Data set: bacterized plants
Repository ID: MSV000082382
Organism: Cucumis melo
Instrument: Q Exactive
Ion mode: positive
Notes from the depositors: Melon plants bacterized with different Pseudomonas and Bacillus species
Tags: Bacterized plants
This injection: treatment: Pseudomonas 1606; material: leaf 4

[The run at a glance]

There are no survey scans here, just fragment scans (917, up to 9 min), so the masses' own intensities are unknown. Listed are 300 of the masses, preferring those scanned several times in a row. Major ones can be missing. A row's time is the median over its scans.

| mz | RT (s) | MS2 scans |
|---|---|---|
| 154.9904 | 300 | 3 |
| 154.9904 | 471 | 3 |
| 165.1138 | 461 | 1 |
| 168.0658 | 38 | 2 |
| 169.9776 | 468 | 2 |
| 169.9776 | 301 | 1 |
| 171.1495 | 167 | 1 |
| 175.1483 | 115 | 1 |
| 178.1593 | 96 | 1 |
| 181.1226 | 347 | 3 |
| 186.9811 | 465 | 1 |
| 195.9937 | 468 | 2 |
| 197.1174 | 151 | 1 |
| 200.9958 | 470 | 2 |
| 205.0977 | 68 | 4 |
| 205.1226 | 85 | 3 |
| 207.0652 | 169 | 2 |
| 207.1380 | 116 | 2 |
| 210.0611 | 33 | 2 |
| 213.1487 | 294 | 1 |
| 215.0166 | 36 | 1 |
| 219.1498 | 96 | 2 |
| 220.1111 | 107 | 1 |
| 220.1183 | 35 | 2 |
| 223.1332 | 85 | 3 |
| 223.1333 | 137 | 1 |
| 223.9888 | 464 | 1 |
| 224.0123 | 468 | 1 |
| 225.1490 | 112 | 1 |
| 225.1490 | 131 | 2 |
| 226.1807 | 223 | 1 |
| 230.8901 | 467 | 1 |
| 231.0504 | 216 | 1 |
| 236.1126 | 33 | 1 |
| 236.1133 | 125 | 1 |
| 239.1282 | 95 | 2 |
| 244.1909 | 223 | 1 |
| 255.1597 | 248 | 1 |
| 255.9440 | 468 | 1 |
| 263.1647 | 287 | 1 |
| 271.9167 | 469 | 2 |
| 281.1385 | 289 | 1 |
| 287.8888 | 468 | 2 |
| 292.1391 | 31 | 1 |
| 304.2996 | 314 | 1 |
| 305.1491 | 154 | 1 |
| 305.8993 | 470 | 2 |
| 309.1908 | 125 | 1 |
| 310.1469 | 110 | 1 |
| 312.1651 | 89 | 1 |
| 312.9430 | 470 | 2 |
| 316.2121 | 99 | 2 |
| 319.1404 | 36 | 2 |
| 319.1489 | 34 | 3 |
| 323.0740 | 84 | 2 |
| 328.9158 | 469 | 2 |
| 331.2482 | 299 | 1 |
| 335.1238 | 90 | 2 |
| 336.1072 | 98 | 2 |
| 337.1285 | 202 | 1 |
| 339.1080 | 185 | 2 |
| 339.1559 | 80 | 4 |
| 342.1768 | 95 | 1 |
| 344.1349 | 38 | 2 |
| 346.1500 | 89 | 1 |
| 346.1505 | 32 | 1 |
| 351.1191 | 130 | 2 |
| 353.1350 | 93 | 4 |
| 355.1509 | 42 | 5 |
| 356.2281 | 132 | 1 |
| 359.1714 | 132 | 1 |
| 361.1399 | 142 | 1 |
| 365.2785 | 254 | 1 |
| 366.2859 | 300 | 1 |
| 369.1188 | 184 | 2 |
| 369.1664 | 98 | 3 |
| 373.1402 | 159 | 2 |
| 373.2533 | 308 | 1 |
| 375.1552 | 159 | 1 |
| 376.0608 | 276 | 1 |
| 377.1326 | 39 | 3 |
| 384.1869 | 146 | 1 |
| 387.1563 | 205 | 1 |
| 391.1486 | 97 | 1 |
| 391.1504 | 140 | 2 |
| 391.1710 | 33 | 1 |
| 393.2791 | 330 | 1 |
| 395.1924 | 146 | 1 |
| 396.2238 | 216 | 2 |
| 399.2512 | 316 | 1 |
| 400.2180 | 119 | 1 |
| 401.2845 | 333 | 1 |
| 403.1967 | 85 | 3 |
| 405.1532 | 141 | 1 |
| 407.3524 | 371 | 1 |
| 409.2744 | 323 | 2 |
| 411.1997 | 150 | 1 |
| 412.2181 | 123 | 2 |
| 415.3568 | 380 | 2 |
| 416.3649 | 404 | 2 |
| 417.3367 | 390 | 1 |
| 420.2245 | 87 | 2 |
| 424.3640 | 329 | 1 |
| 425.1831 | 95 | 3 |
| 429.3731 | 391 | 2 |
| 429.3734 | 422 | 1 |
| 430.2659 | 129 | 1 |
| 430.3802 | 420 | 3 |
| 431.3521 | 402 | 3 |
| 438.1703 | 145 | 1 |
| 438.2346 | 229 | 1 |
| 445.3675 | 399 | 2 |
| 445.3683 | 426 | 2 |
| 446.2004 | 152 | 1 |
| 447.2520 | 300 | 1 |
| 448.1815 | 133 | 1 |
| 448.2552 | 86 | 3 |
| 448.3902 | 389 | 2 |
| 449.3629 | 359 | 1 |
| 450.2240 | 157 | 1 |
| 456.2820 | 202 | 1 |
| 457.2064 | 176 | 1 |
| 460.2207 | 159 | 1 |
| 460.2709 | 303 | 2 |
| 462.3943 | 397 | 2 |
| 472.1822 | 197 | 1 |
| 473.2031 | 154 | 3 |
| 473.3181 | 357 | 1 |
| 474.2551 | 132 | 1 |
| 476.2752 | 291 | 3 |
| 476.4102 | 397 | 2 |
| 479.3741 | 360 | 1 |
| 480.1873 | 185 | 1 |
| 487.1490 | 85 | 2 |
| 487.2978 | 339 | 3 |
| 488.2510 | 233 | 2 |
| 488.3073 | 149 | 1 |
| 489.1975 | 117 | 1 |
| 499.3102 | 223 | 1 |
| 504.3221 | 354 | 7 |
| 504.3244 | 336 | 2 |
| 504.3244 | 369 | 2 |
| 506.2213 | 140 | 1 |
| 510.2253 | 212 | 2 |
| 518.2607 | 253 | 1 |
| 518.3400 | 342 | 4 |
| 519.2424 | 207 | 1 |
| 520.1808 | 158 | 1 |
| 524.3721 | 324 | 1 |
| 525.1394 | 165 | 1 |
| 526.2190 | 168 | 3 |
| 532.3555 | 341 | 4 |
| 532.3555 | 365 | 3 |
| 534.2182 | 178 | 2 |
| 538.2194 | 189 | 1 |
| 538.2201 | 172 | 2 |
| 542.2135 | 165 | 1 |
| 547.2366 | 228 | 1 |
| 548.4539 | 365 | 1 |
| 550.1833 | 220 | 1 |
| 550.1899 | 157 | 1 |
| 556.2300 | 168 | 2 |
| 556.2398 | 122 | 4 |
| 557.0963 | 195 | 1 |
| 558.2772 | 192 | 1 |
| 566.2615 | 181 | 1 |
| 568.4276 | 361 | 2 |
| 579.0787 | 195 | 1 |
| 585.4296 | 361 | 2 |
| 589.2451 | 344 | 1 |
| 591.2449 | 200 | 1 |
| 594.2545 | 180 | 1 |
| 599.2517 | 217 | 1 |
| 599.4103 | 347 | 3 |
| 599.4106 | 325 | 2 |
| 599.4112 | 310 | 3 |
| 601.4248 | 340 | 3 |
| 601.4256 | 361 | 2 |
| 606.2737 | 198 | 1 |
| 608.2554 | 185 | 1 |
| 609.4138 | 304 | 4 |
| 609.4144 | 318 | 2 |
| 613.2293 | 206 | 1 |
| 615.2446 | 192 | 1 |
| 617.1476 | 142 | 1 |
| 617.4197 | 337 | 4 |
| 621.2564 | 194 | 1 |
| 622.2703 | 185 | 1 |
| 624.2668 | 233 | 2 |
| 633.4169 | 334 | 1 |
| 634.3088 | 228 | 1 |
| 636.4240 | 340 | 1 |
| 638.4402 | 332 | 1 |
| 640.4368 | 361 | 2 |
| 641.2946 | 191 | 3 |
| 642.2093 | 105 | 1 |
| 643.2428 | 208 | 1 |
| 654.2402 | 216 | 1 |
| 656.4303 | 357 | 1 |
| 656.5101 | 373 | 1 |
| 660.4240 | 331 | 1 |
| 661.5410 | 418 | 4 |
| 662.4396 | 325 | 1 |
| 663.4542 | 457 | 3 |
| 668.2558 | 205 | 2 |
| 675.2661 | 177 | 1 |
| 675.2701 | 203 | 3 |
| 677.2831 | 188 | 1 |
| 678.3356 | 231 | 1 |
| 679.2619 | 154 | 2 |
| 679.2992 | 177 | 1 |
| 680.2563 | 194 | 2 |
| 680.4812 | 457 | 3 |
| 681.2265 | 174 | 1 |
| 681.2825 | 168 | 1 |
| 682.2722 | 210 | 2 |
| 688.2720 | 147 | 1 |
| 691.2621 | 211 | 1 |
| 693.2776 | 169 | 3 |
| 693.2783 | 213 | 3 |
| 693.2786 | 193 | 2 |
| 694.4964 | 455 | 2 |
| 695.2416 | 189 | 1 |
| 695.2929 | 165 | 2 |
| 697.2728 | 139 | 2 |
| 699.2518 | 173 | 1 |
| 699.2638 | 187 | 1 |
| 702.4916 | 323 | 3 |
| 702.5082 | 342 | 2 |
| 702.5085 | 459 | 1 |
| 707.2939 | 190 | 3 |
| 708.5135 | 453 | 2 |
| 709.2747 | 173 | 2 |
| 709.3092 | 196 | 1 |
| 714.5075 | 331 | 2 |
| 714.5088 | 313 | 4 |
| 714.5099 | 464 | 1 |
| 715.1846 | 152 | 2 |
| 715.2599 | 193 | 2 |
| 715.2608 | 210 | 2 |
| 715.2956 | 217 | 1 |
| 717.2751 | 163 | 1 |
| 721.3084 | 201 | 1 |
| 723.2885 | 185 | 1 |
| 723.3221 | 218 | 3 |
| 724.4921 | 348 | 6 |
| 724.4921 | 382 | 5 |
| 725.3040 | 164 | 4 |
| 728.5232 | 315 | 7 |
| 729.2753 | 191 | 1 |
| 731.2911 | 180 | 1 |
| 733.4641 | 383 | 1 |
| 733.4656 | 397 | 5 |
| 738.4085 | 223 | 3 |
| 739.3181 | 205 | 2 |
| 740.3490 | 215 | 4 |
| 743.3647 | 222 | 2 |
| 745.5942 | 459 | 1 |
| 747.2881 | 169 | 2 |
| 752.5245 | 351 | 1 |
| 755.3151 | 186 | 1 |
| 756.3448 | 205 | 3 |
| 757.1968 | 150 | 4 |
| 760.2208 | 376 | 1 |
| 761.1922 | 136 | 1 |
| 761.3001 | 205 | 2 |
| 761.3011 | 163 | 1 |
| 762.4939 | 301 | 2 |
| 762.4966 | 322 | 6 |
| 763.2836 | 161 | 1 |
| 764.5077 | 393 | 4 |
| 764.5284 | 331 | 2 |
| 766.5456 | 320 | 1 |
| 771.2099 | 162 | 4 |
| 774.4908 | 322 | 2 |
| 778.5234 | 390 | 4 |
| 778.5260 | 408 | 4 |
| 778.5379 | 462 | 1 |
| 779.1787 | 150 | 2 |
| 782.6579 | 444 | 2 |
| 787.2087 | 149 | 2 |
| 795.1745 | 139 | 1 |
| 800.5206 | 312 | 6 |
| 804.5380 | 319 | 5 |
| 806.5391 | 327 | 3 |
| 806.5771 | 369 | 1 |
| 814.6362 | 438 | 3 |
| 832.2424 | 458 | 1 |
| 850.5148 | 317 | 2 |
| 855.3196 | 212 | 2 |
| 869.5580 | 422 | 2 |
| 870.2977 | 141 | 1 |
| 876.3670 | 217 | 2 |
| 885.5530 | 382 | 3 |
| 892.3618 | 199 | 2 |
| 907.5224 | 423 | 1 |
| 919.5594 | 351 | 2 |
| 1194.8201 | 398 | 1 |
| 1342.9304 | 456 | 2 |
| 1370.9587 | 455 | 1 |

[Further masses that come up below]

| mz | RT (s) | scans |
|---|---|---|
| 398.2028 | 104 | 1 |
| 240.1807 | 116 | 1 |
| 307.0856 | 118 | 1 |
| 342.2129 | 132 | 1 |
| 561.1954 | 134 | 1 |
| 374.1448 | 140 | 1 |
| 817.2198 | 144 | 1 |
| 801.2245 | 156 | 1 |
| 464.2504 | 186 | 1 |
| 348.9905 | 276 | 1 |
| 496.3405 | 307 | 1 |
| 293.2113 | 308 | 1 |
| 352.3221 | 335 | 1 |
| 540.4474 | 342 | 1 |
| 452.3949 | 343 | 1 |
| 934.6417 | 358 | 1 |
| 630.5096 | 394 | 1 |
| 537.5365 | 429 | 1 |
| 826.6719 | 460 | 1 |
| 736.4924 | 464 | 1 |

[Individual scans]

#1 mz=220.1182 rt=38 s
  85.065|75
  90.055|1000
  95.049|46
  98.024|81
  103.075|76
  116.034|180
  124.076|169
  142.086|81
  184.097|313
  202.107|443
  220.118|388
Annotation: Putatively pantothenic acid (C9H17NO5, [M+H]+): CC(C)(CO)C(O)C(=O)NCCC(=O)O.
Peak formulas, by exact mass:
m/z 85.065 C5H9O+ (loss of C4H9NO4)
m/z 90.055 C3H8NO2+ (loss of C6H10O3)
m/z 95.049 C6H7O+
m/z 98.024 C4H4NO2+
m/z 103.075 C5H11O2+ from *C(O)C(C)(C)CO
m/z 116.034 C4H6NO3+ from *C(=O)NCCC(=O)O
m/z 124.076 C7H10NO+
m/z 142.086 C7H12NO2+ (loss of C2H6O3)
m/z 184.097 C9H14NO3+ (loss of 2 H2O)
m/z 202.107 C9H16NO4+ (loss of H2O)
m/z 220.118 precursor

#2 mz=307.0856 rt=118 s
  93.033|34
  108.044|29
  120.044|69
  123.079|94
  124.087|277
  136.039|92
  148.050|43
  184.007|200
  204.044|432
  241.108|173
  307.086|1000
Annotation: [M+H]+ of C13H14N4O3S, probably Cc1cc(C)nc(NS(=O)(=O)c2ccc(NC=O)cc2)n1.
Peak formulas, by exact mass:
m/z 93.033 C6H5O+
m/z 108.044 C6H6NO+ (loss of C7H9N3O2S)
m/z 120.044 C7H6NO+ from *c1ccc(NC=O)cc1
m/z 123.079 C6H9N3+•
m/z 124.087 C6H10N3+ from *Nc1nc(C)cc(C)n1
m/z 136.039 C7H6NO2+ (loss of C6H9N3OS)
m/z 148.050 C7H6N3O+ (loss of C6H9NO2S)
m/z 184.007 C7H6NO3S+ from *S(=O)(=O)c1ccc(NC=O)cc1
m/z 204.044 C6H10N3O3S+ (loss of C7H5N)
m/z 241.108 C13H13N4O+ (loss of H2O2S)
m/z 307.086 precursor
Chance of each structure for C13H14N4O3S [M+H]+:
73% Cc1cc(C)nc(NS(=O)(=O)c2ccc(NC=O)cc2)n1
27% none of these

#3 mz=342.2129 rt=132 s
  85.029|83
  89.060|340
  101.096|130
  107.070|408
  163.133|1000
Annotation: Likely CCCCOCCOCCOC1OC(CO)C(O)C(O)C1O or a close isomer (C14H28O8, [M+NH4]+).
Peak formulas, by exact mass:
m/z 85.029 C4H5O2+
m/z 89.060 C4H9O2+
m/z 101.096 C6H13O+
m/z 107.070 C4H11O3+
m/z 163.133 C8H19O3+ (loss of C6H13NO5)

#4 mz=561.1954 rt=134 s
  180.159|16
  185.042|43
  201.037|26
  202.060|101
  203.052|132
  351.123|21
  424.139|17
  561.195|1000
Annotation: [M+Na]+ of C26H34O12; a weak lead is COc1cc(C(OC2OC(CO)C(O)C(O)C2O)C(CO)Oc2ccc(C=CCO)cc2OC)ccc1O or something close to it. Class: Organooxygen compounds.
Peak formulas, by exact mass:
m/z 185.042 C6H10NaO5+
m/z 201.037 C6H10NaO6+
m/z 202.060 C10H11NaO3+•
m/z 203.052 C6H12NaO6+
m/z 561.195 precursor
Chance of each structure for C26H34O12 [M+Na]+:
23% COc1cc(C(OC2OC(CO)C(O)C(O)C2O)C(CO)Oc2ccc(C=CCO)cc2OC)ccc1O
10% COc1ccc(C(OC2OC(CO)C(O)C(O)C2O)C(CO)Oc2ccc(C=CCO)cc2OC)cc1O
6% Citrusin A, COc1cc(C=CCO)ccc1OC(CO)C(O)c1ccc(OC2OC(CO)C(O)C(O)C2O)c(OC)c1
5% COc1cc(C(O)C(COC2OC(CO)C(O)C(O)C2O)Oc2ccc(C=CCO)cc2OC)ccc1O
56% none of these

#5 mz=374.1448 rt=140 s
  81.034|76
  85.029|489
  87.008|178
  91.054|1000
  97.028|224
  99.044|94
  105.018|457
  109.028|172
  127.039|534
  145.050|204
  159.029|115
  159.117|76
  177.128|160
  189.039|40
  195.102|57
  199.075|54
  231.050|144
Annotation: [M+NH4]+ of C16H20O9; a weak lead is O=C(O)CC(=O)OCC1OC(OCc2ccccc2)C(O)C(O)C1O or something close to it.
Peak formulas, by exact mass:
m/z 81.034 C5H5O+
m/z 85.029 C4H5O2+
m/z 87.008 C3H3O3+
m/z 91.054 C7H7+
m/z 97.028 C5H5O2+
m/z 99.044 C5H7O2+
m/z 105.018 C3H5O4+
m/z 109.028 C6H5O2+
m/z 127.039 C6H7O3+
m/z 145.050 C6H9O4+
m/z 159.029 C6H7O5+
m/z 159.117 C12H15+
m/z 177.128 C12H17O+ (loss of C4H7NO8)
m/z 189.039 C7H9O6+ (loss of C9H15NO3)
m/z 195.102 C11H15O3+ (loss of C5H9NO6)
m/z 199.075 C13H11O2+
m/z 231.050 C9H11O7+ (loss of C7H13NO2)

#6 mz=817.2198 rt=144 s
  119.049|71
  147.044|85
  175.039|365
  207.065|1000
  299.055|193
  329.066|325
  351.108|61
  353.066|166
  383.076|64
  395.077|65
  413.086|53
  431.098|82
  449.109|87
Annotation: [M+H]+ of C38H40O20; a weak lead is 7-O-(6-sinapoylglucosyl)isoorientin, COc1cc(C=CC(=O)OCC2OC(Oc3cc4oc(-c5ccc(O)c(O)c5)cc(=O)c4c(O)c3C3OC(CO)C(O)C(O)C3O)C(O)C(O)C2O)cc(OC)c1O or something close to it.
Peak formulas, by exact mass:
m/z 119.049 C8H7O+
m/z 147.044 C9H7O2+
m/z 175.039 C10H7O3+
m/z 207.065 C11H11O4+
m/z 299.055 C16H11O6+
m/z 329.066 C17H13O7+
m/z 351.108 C17H19O8+
m/z 353.066 C19H13O7+
m/z 383.076 C20H15O8+
m/z 395.077 C21H15O8+
m/z 413.086 C21H17O9+
m/z 431.098 C21H19O10+
m/z 449.109 C21H21O11+
Chance of each structure for C38H40O20 [M+H]+:
27% 7-O-(6-sinapoylglucosyl)isoorientin, COc1cc(C=CC(=O)OCC2OC(Oc3cc4oc(-c5ccc(O)c(O)c5)cc(=O)c4c(O)c3C3OC(CO)C(O)C(O)C3O)C(O)C(O)C2O)cc(OC)c1O
73% none of these

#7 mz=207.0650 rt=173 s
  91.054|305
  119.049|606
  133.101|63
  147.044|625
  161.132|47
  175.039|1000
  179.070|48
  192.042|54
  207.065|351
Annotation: Level 2: Sinapic acid | C11H12O5 | [M+H-H2O]+ | COc1cc(C=CC(=O)O)cc(OC)c1O.
Peak formulas, by exact mass:
m/z 91.054 C7H7+ benzyl/tropylium
m/z 119.049 C8H7O+ (loss of C3H4O3)
m/z 147.044 C9H7O2+ coumaroyl acylium
m/z 175.039 C10H7O3+ (loss of CH4O)
m/z 179.070 C10H11O3+ (loss of CO)
m/z 207.065 precursor

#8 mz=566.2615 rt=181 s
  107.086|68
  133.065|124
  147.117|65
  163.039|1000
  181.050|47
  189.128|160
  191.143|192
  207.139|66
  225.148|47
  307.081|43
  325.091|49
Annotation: [M+NH4]+ of C28H36O11; a weak lead is CC(=O)C=CC1=C(C)C(O)C(OC2OC(COC(=O)C=Cc3ccc(O)c(O)c3)C(O)C(O)C2O)CC1(C)C or something close to it.
Peak formulas, by exact mass:
m/z 107.086 C8H11+
m/z 133.065 C9H9O+
m/z 147.117 C11H15+
m/z 163.039 C9H7O3+
m/z 181.050 C9H9O4+
m/z 189.128 C13H17O+
m/z 191.143 C13H19O+
m/z 207.139 C13H19O2+
m/z 225.148 C13H21O3+
m/z 307.081 C15H15O7+
Chance of each structure for C28H36O11 [M+NH4]+:
27% CC(=O)C=CC1=C(C)C(O)C(OC2OC(COC(=O)C=Cc3ccc(O)c(O)c3)C(O)C(O)C2O)CC1(C)C
25% CC1=CC(=O)CC(C)(C)C1(O)C=CC(C)OC1OC(COC(=O)C=Cc2ccc(O)c(O)c2)C(O)C(O)C1O
48% none of these

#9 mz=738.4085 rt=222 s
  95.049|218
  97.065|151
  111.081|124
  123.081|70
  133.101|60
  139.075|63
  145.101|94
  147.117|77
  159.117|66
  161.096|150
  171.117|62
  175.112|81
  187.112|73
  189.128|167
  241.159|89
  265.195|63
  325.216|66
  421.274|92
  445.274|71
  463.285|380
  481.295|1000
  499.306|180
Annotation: Level 2: Cucurbitacin B 2-O-beta-D-glucoside | C38H56O13 | [M+NH4]+ | CC(=O)OC(C)(C)C=CC(=O)C(C)(O)C1C(O)CC2(C)C3CC=C4C(CC(OC5OC(CO)C(O)C(O)C5O)C(=O)C4(C)C)C3(C)C(=O)CC12C Isomers are not excluded.
Peak formulas, by exact mass:
m/z 95.049 C6H7O+
m/z 97.065 C6H9O+
m/z 111.081 C7H11O+
m/z 123.081 C8H11O+
m/z 133.101 C10H13+
m/z 139.075 C8H11O2+
m/z 145.101 C11H13+
m/z 147.117 C11H15+
m/z 159.117 C12H15+
m/z 161.096 C11H13O+
m/z 171.117 C13H15+
m/z 175.112 C12H15O+
m/z 187.112 C13H15O+
m/z 189.128 C13H17O+
m/z 241.159 C17H21O+
m/z 265.195 C20H25+
m/z 325.216 C22H29O2+
m/z 421.274 C28H37O3+
m/z 481.295 C30H41O5+

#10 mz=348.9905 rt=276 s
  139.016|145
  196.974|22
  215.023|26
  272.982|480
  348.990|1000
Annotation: Likely Tris(1-chloro-2-propyl)phosphate, CC(CCl)OP(=O)(OC(C)CCl)OC(C)CCl or a close isomer (C9H18Cl3O4P, [M+Na]+). Class: Organic phosphoric acids and derivatives.
Chance of each structure for C9H18Cl3O4P [M+Na]+:
48% Tris(1-chloro-2-propyl)phosphate, CC(CCl)OP(=O)(OC(C)CCl)OC(C)CCl
7% Tris(3-chloropropyl) phosphate, O=P(OCCCCl)(OCCCCl)OCCCCl
6% bis(1-chloropropan-2-yl) 2-chloropropyl phosphate, CC(Cl)COP(=O)(OC(C)CCl)OC(C)CCl
6% Tris(2-chloropropyl) phosphate, CC(Cl)COP(=O)(OCC(C)Cl)OCC(C)Cl
33% none of these

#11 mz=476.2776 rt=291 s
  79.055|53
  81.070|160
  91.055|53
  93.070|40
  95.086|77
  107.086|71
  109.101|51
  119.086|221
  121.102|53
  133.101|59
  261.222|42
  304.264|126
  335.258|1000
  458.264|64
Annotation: Fragments are those of a lysophosphatidylethanolamine. Mass fits LPE 18:3, C23H42NO7P, as [M+H]+. Double-bond position and branching are not determined.
Peak formulas, by exact mass:
m/z 79.055 C6H7+
m/z 81.070 C6H9+
m/z 91.055 C7H7+
m/z 93.070 C7H9+
m/z 95.086 C7H11+
m/z 107.086 C8H11+
m/z 109.101 C8H13+
m/z 119.086 C9H11+
m/z 121.102 C9H13+
m/z 133.101 C10H13+
m/z 261.222 C18H29O+
m/z 304.264 C20H34NO+ (loss of C3H9O6P)
m/z 335.258 C21H35O3+ (loss of C2H8NO4P)

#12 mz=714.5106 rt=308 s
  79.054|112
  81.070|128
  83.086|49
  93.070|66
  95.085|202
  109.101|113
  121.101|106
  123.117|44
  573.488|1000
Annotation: Fragments are those of a phosphatidylethanolamine. Mass fits PE 34:3, C39H72NO8P, as [M+H]+.
Peak formulas, by exact mass:
m/z 79.054 C6H7+
m/z 81.070 C6H9+
m/z 83.086 C6H11+
m/z 93.070 C7H9+
m/z 95.085 C7H11+
m/z 109.101 C8H13+
m/z 121.101 C9H13+
m/z 123.117 C9H15+
m/z 573.488 C37H65O4+ (loss of C2H8NO4P)

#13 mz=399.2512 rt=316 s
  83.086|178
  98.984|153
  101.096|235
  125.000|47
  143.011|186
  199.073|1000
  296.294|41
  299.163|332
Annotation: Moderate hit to Tri(butoxyethyl)phosphate, O=P(OCCOCCCC)(OCCOCCCC)OCCOCCCC; C18H39O7P as [M+H]+. The formula is firmer than the structure.
Peak formulas, by exact mass:
m/z 83.086 C6H11+
m/z 98.984 H4O4P+
m/z 101.096 C6H13O+
m/z 125.000 C2H6O4P+
m/z 143.011 C2H8O5P+
m/z 199.073 C6H16O5P+
m/z 299.163 C12H28O6P+ (loss of C6H12O)

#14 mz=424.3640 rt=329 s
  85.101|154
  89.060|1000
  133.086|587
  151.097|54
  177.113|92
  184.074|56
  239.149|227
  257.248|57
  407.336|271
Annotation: Likely Laureth-5, CCCCCCCCCCCCOCCOCCOCCOCCOCCO or a close isomer (C22H46O6, [M+NH4]+).
Peak formulas, by exact mass:
m/z 85.101 C6H13+
m/z 151.097 C6H15O4+
m/z 239.149 C10H23O6+ (loss of C12H27N)
m/z 407.336 C22H47O6+ (loss of NH3)

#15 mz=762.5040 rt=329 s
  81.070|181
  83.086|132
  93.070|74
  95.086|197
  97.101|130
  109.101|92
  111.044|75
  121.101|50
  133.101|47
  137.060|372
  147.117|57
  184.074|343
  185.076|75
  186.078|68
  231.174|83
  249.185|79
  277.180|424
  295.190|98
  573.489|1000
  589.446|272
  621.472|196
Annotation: Probably PE 36:4, C41H74NO8P, as [M+Na]+. This ion alone may not settle the call.
Peak formulas, by exact mass:
m/z 81.070 C6H9+
m/z 83.086 C6H11+
m/z 93.070 C7H9+
m/z 95.086 C7H11+
m/z 97.101 C7H13+
m/z 109.101 C8H13+
m/z 111.044 C6H7O2+
m/z 121.101 C9H13+
m/z 133.101 C10H13+
m/z 137.060 C8H9O2+
m/z 147.117 C11H15+
m/z 231.174 C16H23O+
m/z 249.185 C16H25O2+
m/z 277.180 C17H25O3+
m/z 295.190 C17H27O4+
m/z 573.489 C37H65O4+ (loss of C4H9NNaO4P)

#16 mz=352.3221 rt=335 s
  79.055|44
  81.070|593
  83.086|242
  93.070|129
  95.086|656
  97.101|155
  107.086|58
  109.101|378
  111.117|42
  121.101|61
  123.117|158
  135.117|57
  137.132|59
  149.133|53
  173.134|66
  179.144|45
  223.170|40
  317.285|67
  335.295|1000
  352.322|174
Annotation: Tentatively the lipid FA 22:3 (C22H38O2, [M+NH4]+).
Peak formulas, by exact mass:
m/z 79.055 C6H7+
m/z 81.070 C6H9+
m/z 83.086 C6H11+
m/z 93.070 C7H9+
m/z 95.086 C7H11+
m/z 97.101 C7H13+
m/z 107.086 C8H11+
m/z 109.101 C8H13+
m/z 111.117 C8H15+
m/z 121.101 C9H13+
m/z 123.117 C9H15+
m/z 135.117 C10H15+
m/z 137.132 C10H17+
m/z 149.133 C11H17+
m/z 179.144 C12H19O+ (loss of C10H23NO)
m/z 317.285 C22H37O+ (loss of H2O + NH3)
m/z 335.295 C22H39O2+ (loss of NH3)
m/z 352.322 precursor

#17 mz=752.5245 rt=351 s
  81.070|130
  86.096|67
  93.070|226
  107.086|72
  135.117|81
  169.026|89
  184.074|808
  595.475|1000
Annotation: Fragments are those of a phosphatidylcholine. Mass fits PC 34:5, C42H74NO8P, as [M+H]+.
Peak formulas, by exact mass:
m/z 81.070 C6H9+
m/z 86.096 C5H12N+
m/z 93.070 C7H9+
m/z 107.086 C8H11+
m/z 135.117 C10H15+
m/z 169.026 C4H10O5P+
m/z 184.074 C5H15NO4P+
m/z 595.475 C39H63O4+

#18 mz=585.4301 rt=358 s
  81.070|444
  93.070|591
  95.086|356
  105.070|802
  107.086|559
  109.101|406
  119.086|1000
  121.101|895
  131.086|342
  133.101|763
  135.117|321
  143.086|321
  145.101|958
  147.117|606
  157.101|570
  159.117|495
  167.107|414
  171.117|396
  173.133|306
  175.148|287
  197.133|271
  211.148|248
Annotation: Formula C40H56O3, ion [M+H]+. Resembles Antheraxanthin (CC1(C)CC(O)CC(C)=C1C=CC(C)=CC=CC(C)=CC=CC=C(C)C=CC=C(C)C=CC12OC1(C)CC(O)CC2(C)C) but not peak for peak; possibly an isomer.
Peak formulas, by exact mass:
m/z 93.070 C7H9+
m/z 95.086 C7H11+
m/z 105.070 C8H9+
m/z 107.086 C8H11+
m/z 109.101 C8H13+
m/z 119.086 C9H11+
m/z 121.101 C9H13+
m/z 131.086 C10H11+
m/z 133.101 C10H13+
m/z 135.117 C10H15+
m/z 143.086 C11H11+
m/z 145.101 C11H13+
m/z 147.117 C11H15+
m/z 157.101 C12H13+
m/z 159.117 C12H15+
m/z 171.117 C13H15+
m/z 173.133 C13H17+
m/z 175.148 C13H19+
m/z 197.133 C15H17+
m/z 211.148 C16H19+

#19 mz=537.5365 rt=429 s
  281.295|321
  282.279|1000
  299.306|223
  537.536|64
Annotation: Likely N-[2-(hexadecanoylamino)ethyl]hexadecanamide, CCCCCCCCCCCCCCCC(=O)NCCNC(=O)CCCCCCCCCCCCCCC or a close isomer (C34H68N2O2, [M+H]+). Class: Fatty Acyls.
Peak formulas, by exact mass:
m/z 281.295 C18H37N2+
m/z 282.279 C18H36NO+
m/z 299.306 C18H39N2O+
m/z 537.536 precursor

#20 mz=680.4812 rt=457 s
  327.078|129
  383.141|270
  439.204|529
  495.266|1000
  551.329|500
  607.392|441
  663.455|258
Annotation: [M+NH4]+ of C42H63O4P, probably Tris(2,4-di-tert-butylphenyl)phosphate, CC(C)(C)c1ccc(OP(=O)(Oc2ccc(C(C)(C)C)cc2C(C)(C)C)Oc2ccc(C(C)(C)C)cc2C(C)(C)C)c(C(C)(C)C)c1.
Peak formulas, by exact mass:
m/z 327.078 C18H16O4P+
m/z 383.141 C22H24O4P+
m/z 439.204 C26H32O4P+
m/z 495.266 C30H40O4P+ (loss of C12H27N)
m/z 551.329 C34H48O4P+ (loss of C8H19N)
m/z 607.392 C38H56O4P+ (loss of C4H11N)
m/z 663.455 C42H64O4P+ (loss of NH3)
Chance of each structure for C42H63O4P [M+NH4]+:
84% Tris(2,4-di-tert-butylphenyl)phosphate, CC(C)(C)c1ccc(OP(=O)(Oc2ccc(C(C)(C)C)cc2C(C)(C)C)Oc2ccc(C(C)(C)C)cc2C(C)(C)C)c(C(C)(C)C)c1
16% none of these

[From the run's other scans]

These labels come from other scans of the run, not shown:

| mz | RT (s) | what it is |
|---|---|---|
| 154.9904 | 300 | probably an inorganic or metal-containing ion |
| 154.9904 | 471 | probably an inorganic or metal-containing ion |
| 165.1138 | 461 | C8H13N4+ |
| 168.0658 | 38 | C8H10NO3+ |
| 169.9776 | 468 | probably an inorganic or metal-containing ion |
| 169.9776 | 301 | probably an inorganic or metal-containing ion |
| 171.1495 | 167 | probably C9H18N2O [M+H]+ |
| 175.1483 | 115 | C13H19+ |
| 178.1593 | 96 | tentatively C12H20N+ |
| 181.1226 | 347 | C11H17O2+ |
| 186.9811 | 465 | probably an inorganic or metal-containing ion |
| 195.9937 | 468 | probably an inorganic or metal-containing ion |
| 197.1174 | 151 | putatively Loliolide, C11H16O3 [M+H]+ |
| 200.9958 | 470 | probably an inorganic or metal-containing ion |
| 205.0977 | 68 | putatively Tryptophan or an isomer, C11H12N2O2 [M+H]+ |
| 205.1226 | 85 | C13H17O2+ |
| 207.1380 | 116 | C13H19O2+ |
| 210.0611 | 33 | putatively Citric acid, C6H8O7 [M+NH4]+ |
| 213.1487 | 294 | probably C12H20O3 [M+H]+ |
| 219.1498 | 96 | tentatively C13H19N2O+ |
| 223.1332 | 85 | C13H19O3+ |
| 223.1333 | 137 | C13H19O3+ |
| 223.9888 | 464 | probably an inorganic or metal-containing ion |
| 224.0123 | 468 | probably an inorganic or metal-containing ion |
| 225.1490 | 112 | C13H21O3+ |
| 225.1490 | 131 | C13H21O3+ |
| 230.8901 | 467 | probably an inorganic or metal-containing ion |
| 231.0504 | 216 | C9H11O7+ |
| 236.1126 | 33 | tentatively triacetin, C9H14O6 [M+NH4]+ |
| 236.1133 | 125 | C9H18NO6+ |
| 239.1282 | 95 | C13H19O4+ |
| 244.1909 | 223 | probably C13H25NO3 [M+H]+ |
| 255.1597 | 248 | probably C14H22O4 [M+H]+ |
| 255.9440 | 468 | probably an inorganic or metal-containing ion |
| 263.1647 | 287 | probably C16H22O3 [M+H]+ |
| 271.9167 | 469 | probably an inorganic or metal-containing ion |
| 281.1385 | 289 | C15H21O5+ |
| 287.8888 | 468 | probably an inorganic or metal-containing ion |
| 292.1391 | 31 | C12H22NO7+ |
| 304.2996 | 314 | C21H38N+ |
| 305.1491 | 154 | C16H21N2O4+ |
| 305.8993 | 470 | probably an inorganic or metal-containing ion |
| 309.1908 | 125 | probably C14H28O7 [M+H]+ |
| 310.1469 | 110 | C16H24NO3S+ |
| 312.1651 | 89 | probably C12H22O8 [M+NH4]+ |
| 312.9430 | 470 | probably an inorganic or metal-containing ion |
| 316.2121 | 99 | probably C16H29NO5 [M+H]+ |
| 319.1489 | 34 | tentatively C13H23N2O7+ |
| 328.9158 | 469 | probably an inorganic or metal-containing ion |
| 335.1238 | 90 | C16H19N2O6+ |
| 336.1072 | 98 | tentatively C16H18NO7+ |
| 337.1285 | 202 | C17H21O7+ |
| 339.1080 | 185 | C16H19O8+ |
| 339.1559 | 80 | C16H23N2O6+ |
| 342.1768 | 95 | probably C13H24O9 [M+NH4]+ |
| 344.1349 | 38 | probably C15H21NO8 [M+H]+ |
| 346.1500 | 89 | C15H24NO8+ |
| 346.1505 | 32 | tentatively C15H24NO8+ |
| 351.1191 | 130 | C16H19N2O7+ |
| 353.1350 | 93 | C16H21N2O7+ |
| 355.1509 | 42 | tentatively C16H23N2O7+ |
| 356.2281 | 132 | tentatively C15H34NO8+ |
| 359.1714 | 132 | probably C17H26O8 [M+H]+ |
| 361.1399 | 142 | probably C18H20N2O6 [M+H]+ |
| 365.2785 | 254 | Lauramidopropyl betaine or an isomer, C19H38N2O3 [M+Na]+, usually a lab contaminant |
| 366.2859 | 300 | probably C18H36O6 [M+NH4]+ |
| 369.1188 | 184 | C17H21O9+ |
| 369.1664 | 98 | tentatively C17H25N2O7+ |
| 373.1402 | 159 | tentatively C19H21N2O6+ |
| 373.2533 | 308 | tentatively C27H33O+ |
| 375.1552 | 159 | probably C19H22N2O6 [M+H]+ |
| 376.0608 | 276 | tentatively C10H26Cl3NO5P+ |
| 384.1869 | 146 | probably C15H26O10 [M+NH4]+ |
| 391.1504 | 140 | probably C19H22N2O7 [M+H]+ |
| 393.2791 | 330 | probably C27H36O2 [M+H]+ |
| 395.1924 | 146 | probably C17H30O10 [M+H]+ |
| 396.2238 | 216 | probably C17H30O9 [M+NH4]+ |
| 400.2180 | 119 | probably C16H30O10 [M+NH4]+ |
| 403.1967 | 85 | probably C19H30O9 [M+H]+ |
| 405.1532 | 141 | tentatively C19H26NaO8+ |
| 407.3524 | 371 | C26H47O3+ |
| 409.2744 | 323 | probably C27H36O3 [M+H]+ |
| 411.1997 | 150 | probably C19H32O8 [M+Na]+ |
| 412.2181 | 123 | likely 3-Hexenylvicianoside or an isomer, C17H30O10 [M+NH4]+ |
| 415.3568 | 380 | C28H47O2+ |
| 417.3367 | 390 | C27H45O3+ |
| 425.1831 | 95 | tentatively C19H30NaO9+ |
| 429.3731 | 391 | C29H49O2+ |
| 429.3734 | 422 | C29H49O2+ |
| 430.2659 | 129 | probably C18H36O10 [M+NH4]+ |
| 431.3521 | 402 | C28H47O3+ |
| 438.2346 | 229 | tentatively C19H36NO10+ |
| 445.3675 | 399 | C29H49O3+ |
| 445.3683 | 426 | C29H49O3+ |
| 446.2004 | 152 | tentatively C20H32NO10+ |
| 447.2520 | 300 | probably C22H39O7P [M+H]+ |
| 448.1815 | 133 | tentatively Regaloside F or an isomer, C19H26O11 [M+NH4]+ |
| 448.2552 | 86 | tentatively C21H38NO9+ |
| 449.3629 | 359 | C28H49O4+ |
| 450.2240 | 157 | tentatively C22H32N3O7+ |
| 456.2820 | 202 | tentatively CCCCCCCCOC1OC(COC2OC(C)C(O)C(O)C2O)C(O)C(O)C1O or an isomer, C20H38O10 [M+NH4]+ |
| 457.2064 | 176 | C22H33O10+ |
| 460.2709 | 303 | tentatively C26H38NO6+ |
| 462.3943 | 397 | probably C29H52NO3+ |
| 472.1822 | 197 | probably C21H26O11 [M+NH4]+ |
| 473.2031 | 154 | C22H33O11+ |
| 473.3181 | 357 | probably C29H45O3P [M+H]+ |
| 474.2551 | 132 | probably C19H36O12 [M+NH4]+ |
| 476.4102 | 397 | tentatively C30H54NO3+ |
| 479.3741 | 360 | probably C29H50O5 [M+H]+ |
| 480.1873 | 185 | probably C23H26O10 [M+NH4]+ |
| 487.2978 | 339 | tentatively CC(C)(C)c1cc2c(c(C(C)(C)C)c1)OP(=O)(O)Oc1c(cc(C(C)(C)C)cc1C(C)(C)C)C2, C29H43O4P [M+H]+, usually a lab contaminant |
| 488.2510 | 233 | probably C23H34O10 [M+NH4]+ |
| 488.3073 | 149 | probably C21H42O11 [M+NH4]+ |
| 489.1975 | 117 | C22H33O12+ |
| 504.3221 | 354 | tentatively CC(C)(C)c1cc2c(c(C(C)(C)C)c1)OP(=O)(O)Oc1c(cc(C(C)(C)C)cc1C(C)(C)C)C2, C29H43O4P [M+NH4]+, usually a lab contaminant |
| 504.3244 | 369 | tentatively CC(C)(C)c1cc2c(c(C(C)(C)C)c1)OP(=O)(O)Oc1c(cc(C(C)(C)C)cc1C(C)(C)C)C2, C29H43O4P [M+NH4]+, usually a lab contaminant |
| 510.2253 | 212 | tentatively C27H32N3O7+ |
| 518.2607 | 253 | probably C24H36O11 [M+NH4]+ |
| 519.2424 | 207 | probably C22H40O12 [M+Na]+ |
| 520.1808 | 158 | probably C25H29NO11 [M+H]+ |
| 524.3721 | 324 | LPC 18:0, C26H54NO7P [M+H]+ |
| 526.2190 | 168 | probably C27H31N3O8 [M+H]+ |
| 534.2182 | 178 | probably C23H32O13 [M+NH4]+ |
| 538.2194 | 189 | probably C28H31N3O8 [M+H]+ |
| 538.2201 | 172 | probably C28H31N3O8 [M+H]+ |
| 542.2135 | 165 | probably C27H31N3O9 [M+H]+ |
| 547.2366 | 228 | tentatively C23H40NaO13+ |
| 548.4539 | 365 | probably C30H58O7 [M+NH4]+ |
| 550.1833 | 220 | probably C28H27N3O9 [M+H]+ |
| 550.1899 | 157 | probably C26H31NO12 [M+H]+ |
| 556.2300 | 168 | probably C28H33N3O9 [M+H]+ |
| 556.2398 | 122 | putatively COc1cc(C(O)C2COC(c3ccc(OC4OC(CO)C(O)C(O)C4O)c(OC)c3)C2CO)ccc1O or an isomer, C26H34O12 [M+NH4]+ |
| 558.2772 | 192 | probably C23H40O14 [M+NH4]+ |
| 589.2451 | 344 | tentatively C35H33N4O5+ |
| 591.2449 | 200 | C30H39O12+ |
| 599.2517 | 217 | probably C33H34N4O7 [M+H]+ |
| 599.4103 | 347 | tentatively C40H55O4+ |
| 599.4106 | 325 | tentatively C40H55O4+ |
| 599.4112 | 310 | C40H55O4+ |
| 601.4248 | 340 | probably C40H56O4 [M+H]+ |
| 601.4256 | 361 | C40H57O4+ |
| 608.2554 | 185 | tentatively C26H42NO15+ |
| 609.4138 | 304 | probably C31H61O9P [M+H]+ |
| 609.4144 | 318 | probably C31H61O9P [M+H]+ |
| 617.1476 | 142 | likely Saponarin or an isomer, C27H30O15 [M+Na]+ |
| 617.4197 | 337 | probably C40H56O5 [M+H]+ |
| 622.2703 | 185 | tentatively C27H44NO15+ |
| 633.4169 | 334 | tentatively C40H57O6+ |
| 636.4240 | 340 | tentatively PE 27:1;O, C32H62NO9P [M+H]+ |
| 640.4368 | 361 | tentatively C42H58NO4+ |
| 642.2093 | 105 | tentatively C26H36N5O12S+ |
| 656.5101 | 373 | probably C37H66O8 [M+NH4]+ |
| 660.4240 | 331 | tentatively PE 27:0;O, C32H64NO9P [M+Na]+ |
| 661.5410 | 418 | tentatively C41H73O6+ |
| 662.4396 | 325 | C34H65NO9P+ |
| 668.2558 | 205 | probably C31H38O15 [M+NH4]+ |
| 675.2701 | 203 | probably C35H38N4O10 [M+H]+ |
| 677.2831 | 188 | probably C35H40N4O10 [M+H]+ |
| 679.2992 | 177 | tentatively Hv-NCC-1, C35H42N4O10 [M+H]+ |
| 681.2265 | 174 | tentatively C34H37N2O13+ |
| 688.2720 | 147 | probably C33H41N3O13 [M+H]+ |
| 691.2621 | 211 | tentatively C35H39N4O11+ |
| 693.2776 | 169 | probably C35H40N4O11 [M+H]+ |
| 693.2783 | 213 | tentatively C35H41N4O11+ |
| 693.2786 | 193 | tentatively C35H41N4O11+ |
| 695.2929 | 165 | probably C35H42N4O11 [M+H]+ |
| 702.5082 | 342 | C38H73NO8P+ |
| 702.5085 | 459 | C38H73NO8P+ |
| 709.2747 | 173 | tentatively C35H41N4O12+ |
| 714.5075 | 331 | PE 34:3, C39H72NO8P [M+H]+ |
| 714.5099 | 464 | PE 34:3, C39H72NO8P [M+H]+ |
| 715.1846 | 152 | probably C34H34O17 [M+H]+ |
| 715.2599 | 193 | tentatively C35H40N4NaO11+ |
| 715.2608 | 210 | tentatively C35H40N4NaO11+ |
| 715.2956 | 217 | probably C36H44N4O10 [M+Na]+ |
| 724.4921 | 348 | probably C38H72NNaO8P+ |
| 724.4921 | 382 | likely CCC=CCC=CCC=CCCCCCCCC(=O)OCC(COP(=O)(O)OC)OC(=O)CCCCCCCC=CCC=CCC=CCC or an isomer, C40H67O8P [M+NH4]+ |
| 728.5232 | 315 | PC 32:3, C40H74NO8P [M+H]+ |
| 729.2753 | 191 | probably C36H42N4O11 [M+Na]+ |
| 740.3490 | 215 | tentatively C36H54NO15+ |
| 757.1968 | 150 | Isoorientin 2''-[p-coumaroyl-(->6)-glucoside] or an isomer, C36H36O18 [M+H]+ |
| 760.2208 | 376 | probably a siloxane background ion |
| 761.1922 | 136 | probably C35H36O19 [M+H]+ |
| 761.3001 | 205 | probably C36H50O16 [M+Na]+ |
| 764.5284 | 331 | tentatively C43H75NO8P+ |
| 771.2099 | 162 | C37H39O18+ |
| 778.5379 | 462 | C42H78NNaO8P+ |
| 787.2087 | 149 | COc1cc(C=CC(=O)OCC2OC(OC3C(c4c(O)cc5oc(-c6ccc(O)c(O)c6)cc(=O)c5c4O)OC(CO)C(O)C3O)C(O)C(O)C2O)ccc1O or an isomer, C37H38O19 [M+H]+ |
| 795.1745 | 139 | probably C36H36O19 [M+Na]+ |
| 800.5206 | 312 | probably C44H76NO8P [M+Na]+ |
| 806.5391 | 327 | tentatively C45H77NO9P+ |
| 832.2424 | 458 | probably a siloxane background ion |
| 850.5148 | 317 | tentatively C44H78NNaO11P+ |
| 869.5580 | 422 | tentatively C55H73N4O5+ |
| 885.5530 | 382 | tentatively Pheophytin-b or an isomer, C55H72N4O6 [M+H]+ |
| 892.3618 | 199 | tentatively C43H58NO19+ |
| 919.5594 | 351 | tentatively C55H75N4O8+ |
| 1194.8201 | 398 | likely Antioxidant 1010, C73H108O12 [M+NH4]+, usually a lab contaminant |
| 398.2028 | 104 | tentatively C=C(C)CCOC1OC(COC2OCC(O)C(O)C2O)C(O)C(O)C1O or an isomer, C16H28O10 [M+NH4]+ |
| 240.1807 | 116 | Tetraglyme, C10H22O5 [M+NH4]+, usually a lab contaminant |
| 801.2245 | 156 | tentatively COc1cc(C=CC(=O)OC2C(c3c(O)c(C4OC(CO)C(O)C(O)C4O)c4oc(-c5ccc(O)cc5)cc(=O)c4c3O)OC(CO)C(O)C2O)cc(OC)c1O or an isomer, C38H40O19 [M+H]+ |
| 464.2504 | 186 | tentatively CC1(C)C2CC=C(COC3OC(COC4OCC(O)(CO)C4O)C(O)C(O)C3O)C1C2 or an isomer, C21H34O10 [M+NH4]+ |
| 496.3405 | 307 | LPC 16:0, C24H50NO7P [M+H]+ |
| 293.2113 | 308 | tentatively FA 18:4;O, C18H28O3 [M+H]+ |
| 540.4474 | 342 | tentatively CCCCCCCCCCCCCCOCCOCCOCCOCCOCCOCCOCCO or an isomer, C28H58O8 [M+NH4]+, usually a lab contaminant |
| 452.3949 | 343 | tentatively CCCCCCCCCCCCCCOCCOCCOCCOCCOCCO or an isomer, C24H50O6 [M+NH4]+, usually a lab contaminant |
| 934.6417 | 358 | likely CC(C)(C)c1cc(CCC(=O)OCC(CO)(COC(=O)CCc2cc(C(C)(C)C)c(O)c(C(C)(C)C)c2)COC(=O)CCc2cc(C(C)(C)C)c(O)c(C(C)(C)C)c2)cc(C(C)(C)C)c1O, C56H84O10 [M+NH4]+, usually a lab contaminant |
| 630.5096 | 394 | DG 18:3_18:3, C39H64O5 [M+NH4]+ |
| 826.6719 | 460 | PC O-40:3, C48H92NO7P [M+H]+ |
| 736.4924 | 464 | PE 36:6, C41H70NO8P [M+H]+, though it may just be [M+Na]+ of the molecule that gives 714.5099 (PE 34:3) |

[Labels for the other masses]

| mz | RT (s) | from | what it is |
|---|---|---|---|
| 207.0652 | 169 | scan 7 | putatively Sinapic acid, C11H12O5 [M+H-H2O]+ |
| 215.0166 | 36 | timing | probably [M+Na]+ of the molecule that gives 210.0611 (putatively Citric acid) |
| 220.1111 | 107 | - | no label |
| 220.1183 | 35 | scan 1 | putatively pantothenic acid, C9H17NO5 [M+H]+ |
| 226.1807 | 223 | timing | probably [M+H-H2O]+ of the molecule that gives 244.1909 (C13H25NO3) |
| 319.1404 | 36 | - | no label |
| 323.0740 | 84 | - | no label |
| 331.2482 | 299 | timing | probably [M+H-H2O]+ of the molecule that gives 366.2859 (C18H36O6) |
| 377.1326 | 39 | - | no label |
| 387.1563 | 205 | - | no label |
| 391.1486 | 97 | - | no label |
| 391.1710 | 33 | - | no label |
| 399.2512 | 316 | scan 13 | tentatively Tri(butoxyethyl)phosphate or an isomer, C18H39O7P [M+H]+, usually a lab contaminant |
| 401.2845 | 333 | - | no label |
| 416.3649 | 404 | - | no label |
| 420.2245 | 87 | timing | probably [M+NH4]+ of the molecule that gives 403.1967 (C19H30O9) |
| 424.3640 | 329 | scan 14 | likely Laureth-5 or an isomer, C22H46O6 [M+NH4]+, usually a lab contaminant |
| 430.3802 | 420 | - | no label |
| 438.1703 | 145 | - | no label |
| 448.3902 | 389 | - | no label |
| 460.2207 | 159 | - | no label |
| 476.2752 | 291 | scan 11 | LPE 18:3, C23H42NO7P [M+H]+ |
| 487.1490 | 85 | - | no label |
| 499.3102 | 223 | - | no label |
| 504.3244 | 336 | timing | probably [M+NH4]+ of the molecule that gives 487.2978 (C29H43O4P), usually a lab contaminant |
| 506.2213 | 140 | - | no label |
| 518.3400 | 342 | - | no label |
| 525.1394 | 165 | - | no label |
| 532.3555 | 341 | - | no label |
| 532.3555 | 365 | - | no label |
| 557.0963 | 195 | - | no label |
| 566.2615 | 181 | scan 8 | tentatively CC(=O)C=CC1=C(C)C(O)C(OC2OC(COC(=O)C=Cc3ccc(O)c(O)c3)C(O)C(O)C2O)CC1(C)C or an isomer, C28H36O11 [M+NH4]+ |
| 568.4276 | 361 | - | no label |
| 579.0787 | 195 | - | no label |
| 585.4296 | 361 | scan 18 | tentatively Antheraxanthin or an isomer, C40H56O3 [M+H]+ |
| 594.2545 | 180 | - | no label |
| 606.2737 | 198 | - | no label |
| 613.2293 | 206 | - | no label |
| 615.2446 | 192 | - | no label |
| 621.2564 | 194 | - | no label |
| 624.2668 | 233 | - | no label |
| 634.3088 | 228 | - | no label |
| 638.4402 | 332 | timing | probably [M+H]+ of the molecule that gives 660.4240 (tentatively PE 27:0;O) |
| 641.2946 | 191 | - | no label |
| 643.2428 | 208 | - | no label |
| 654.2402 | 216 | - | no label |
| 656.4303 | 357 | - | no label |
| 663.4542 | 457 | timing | probably [M+H]+ of the molecule that gives 680.4812 (likely Tris(2,4-di-tert-butylphenyl)phosphate), usually a lab contaminant |
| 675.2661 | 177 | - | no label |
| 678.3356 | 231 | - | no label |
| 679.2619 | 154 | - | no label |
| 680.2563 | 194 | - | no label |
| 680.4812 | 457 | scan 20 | likely Tris(2,4-di-tert-butylphenyl)phosphate, C42H63O4P [M+NH4]+, usually a lab contaminant |
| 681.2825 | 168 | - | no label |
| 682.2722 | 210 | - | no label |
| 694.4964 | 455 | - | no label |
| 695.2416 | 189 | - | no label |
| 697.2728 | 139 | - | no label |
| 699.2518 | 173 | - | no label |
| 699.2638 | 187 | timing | probably [M+Na]+ of the molecule that gives 677.2831 (C35H40N4O10) |
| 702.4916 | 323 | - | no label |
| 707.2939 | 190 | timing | probably [M+H]+ of the molecule that gives 729.2753 (C36H42N4O11) |
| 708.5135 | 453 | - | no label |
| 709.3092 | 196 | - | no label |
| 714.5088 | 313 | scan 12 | PE 34:3, C39H72NO8P [M+H]+ |
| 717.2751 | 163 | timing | probably [M+Na]+ of the molecule that gives 695.2929 (C35H42N4O11) |
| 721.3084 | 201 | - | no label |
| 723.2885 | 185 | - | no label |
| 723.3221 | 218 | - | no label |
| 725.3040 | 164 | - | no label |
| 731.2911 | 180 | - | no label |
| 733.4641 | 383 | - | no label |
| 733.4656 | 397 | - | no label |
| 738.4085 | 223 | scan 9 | putatively Cucurbitacin B 2-O-beta-D-glucoside or an isomer, C38H56O13 [M+NH4]+ |
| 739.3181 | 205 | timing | probably [M+H]+ of the molecule that gives 761.3001 (C36H50O16) |
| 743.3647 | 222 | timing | probably [M+Na]+ of the molecule that gives 738.4085 (putatively Cucurbitacin B 2-O-beta-D-glucoside or an isomer) |
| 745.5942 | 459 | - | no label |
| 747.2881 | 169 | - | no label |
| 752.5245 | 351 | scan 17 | PC 34:5, C42H74NO8P [M+H]+ |
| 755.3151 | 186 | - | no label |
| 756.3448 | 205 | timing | probably [M+NH4]+ of the molecule that gives 761.3001 (C36H50O16) |
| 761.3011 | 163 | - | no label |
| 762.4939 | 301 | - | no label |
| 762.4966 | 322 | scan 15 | likely PE 36:4, C41H74NO8P [M+Na]+ |
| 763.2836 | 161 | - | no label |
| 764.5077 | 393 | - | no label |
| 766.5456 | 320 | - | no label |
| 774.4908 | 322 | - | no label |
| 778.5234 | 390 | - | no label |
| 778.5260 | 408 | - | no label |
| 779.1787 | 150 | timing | probably [M+Na]+ of the molecule that gives 757.1968 (C36H36O18) |
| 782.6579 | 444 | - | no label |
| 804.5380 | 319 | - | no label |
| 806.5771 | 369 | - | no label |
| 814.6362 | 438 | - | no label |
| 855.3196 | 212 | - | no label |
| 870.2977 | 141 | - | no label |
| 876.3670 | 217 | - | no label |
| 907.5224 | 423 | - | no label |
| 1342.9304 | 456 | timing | probably [2M+NH4]+ of the molecule that gives 680.4812 (likely Tris(2,4-di-tert-butylphenyl)phosphate), usually a lab contaminant |
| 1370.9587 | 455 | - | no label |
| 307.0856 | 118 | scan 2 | likely Cc1cc(C)nc(NS(=O)(=O)c2ccc(NC=O)cc2)n1, C13H14N4O3S [M+H]+ |
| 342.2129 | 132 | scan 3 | likely CCCCOCCOCCOC1OC(CO)C(O)C(O)C1O or an isomer, C14H28O8 [M+NH4]+, usually a lab contaminant |
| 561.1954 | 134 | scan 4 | tentatively COc1cc(C(OC2OC(CO)C(O)C(O)C2O)C(CO)Oc2ccc(C=CCO)cc2OC)ccc1O or an isomer, C26H34O12 [M+Na]+ |
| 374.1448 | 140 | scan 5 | tentatively O=C(O)CC(=O)OCC1OC(OCc2ccccc2)C(O)C(O)C1O or an isomer, C16H20O9 [M+NH4]+ |
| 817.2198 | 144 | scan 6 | tentatively 7-O-(6-sinapoylglucosyl)isoorientin or an isomer, C38H40O20 [M+H]+ |
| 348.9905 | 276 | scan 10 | likely Tris(1-chloro-2-propyl)phosphate or an isomer, C9H18Cl3O4P [M+Na]+, usually a lab contaminant |
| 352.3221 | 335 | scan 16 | tentatively FA 22:3, C22H38O2 [M+NH4]+ |
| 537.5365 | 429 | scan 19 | likely N-[2-(hexadecanoylamino)ethyl]hexadecanamide or an isomer, C34H68N2O2 [M+H]+, usually a lab contaminant |

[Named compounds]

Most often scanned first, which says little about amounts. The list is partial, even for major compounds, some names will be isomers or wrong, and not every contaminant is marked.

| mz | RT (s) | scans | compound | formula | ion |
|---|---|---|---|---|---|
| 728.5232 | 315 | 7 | PC 32:3 | C40H74NO8P | [M+H]+ |
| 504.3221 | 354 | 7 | tentatively CC(C)(C)c1cc2c(c(C(C)(C)C)c1)OP(=O)(O)Oc1c(cc(C(C)(C)C)cc1C(C)(C)C)C2, usually a lab contaminant | C29H43O4P | [M+NH4]+ |
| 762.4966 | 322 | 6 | likely PE 36:4 | C41H74NO8P | [M+Na]+ |
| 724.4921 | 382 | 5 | likely CCC=CCC=CCC=CCCCCCCCC(=O)OCC(COP(=O)(O)OC)OC(=O)CCCCCCCC=CCC=CCC=CCC or an isomer | C40H67O8P | [M+NH4]+ |
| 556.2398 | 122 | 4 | putatively COc1cc(C(O)C2COC(c3ccc(OC4OC(CO)C(O)C(O)C4O)c(OC)c3)C2CO)ccc1O or an isomer | C26H34O12 | [M+NH4]+ |
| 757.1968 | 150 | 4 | Isoorientin 2''-[p-coumaroyl-(->6)-glucoside] or an isomer | C36H36O18 | [M+H]+ |
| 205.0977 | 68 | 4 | putatively Tryptophan or an isomer | C11H12N2O2 | [M+H]+ |
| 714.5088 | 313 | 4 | PE 34:3 | C39H72NO8P | [M+H]+ |
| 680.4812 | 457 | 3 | likely Tris(2,4-di-tert-butylphenyl)phosphate, usually a lab contaminant | C42H63O4P | [M+NH4]+ |
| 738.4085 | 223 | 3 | putatively Cucurbitacin B 2-O-beta-D-glucoside or an isomer | C38H56O13 | [M+NH4]+ |
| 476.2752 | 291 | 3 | LPE 18:3 | C23H42NO7P | [M+H]+ |
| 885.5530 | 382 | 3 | tentatively Pheophytin-b or an isomer | C55H72N4O6 | [M+H]+ |
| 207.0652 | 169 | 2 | putatively Sinapic acid | C11H12O5 | [M+H-H2O]+ |
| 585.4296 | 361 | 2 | tentatively Antheraxanthin or an isomer | C40H56O3 | [M+H]+ |
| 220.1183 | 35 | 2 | putatively pantothenic acid | C9H17NO5 | [M+H]+ |
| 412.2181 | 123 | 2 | likely 3-Hexenylvicianoside or an isomer | C17H30O10 | [M+NH4]+ |
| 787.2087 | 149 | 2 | COc1cc(C=CC(=O)OCC2OC(OC3C(c4c(O)cc5oc(-c6ccc(O)c(O)c6)cc(=O)c5c4O)OC(CO)C(O)C3O)C(O)C(O)C2O)ccc1O or an isomer | C37H38O19 | [M+H]+ |
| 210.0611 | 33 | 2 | putatively Citric acid | C6H8O7 | [M+NH4]+ |
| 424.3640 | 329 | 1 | likely Laureth-5 or an isomer, usually a lab contaminant | C22H46O6 | [M+NH4]+ |
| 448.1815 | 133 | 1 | tentatively Regaloside F or an isomer | C19H26O11 | [M+NH4]+ |
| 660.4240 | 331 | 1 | tentatively PE 27:0;O | C32H64NO9P | [M+Na]+ |
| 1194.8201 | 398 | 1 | likely Antioxidant 1010, usually a lab contaminant | C73H108O12 | [M+NH4]+ |
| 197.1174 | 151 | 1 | putatively Loliolide | C11H16O3 | [M+H]+ |
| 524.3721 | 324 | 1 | LPC 18:0 | C26H54NO7P | [M+H]+ |
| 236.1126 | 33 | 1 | tentatively triacetin | C9H14O6 | [M+NH4]+ |
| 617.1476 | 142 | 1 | likely Saponarin or an isomer | C27H30O15 | [M+Na]+ |
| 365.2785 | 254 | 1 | Lauramidopropyl betaine or an isomer, usually a lab contaminant | C19H38N2O3 | [M+Na]+ |
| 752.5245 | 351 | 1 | PC 34:5 | C42H74NO8P | [M+H]+ |
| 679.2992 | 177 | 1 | tentatively Hv-NCC-1 | C35H42N4O10 | [M+H]+ |
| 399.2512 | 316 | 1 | tentatively Tri(butoxyethyl)phosphate or an isomer, usually a lab contaminant | C18H39O7P | [M+H]+ |
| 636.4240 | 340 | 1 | tentatively PE 27:1;O | C32H62NO9P | [M+H]+ |
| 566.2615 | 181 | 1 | tentatively CC(=O)C=CC1=C(C)C(O)C(OC2OC(COC(=O)C=Cc3ccc(O)c(O)c3)C(O)C(O)C2O)CC1(C)C or an isomer | C28H36O11 | [M+NH4]+ |
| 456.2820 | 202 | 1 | tentatively CCCCCCCCOC1OC(COC2OC(C)C(O)C(O)C2O)C(O)C(O)C1O or an isomer | C20H38O10 | [M+NH4]+ |
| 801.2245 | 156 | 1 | tentatively COc1cc(C=CC(=O)OC2C(c3c(O)c(C4OC(CO)C(O)C(O)C4O)c4oc(-c5ccc(O)cc5)cc(=O)c4c3O)OC(CO)C(O)C2O)cc(OC)c1O or an isomer | C38H40O19 | [M+H]+ |
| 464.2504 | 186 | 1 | tentatively CC1(C)C2CC=C(COC3OC(COC4OCC(O)(CO)C4O)C(O)C(O)C3O)C1C2 or an isomer | C21H34O10 | [M+NH4]+ |
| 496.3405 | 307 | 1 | LPC 16:0 | C24H50NO7P | [M+H]+ |
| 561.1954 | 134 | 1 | tentatively COc1cc(C(OC2OC(CO)C(O)C(O)C2O)C(CO)Oc2ccc(C=CCO)cc2OC)ccc1O or an isomer | C26H34O12 | [M+Na]+ |
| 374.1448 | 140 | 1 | tentatively O=C(O)CC(=O)OCC1OC(OCc2ccccc2)C(O)C(O)C1O or an isomer | C16H20O9 | [M+NH4]+ |
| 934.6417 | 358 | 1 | likely CC(C)(C)c1cc(CCC(=O)OCC(CO)(COC(=O)CCc2cc(C(C)(C)C)c(O)c(C(C)(C)C)c2)COC(=O)CCc2cc(C(C)(C)C)c(O)c(C(C)(C)C)c2)cc(C(C)(C)C)c1O, usually a lab contaminant | C56H84O10 | [M+NH4]+ |
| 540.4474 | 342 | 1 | tentatively CCCCCCCCCCCCCCOCCOCCOCCOCCOCCOCCOCCO or an isomer, usually a lab contaminant | C28H58O8 | [M+NH4]+ |
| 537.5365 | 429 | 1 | likely N-[2-(hexadecanoylamino)ethyl]hexadecanamide or an isomer, usually a lab contaminant | C34H68N2O2 | [M+H]+ |
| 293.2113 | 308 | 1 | tentatively FA 18:4;O | C18H28O3 | [M+H]+ |
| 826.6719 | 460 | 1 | PC O-40:3 | C48H92NO7P | [M+H]+ |
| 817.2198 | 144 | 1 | tentatively 7-O-(6-sinapoylglucosyl)isoorientin or an isomer | C38H40O20 | [M+H]+ |
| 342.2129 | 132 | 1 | likely CCCCOCCOCCOC1OC(CO)C(O)C(O)C1O or an isomer, usually a lab contaminant | C14H28O8 | [M+NH4]+ |
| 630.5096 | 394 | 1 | DG 18:3_18:3 | C39H64O5 | [M+NH4]+ |
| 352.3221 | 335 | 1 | tentatively FA 22:3 | C22H38O2 | [M+NH4]+ |
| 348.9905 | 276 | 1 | likely Tris(1-chloro-2-propyl)phosphate or an isomer, usually a lab contaminant | C9H18Cl3O4P | [M+Na]+ |
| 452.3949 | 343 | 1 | tentatively CCCCCCCCCCCCCCOCCOCCOCCOCCOCCO or an isomer, usually a lab contaminant | C24H50O6 | [M+NH4]+ |
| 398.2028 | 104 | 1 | tentatively C=C(C)CCOC1OC(COC2OCC(O)C(O)C2O)C(O)C(O)C1O or an isomer | C16H28O10 | [M+NH4]+ |
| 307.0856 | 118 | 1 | likely Cc1cc(C)nc(NS(=O)(=O)c2ccc(NC=O)cc2)n1 | C13H14N4O3S | [M+H]+ |
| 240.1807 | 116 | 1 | Tetraglyme, usually a lab contaminant | C10H22O5 | [M+NH4]+ |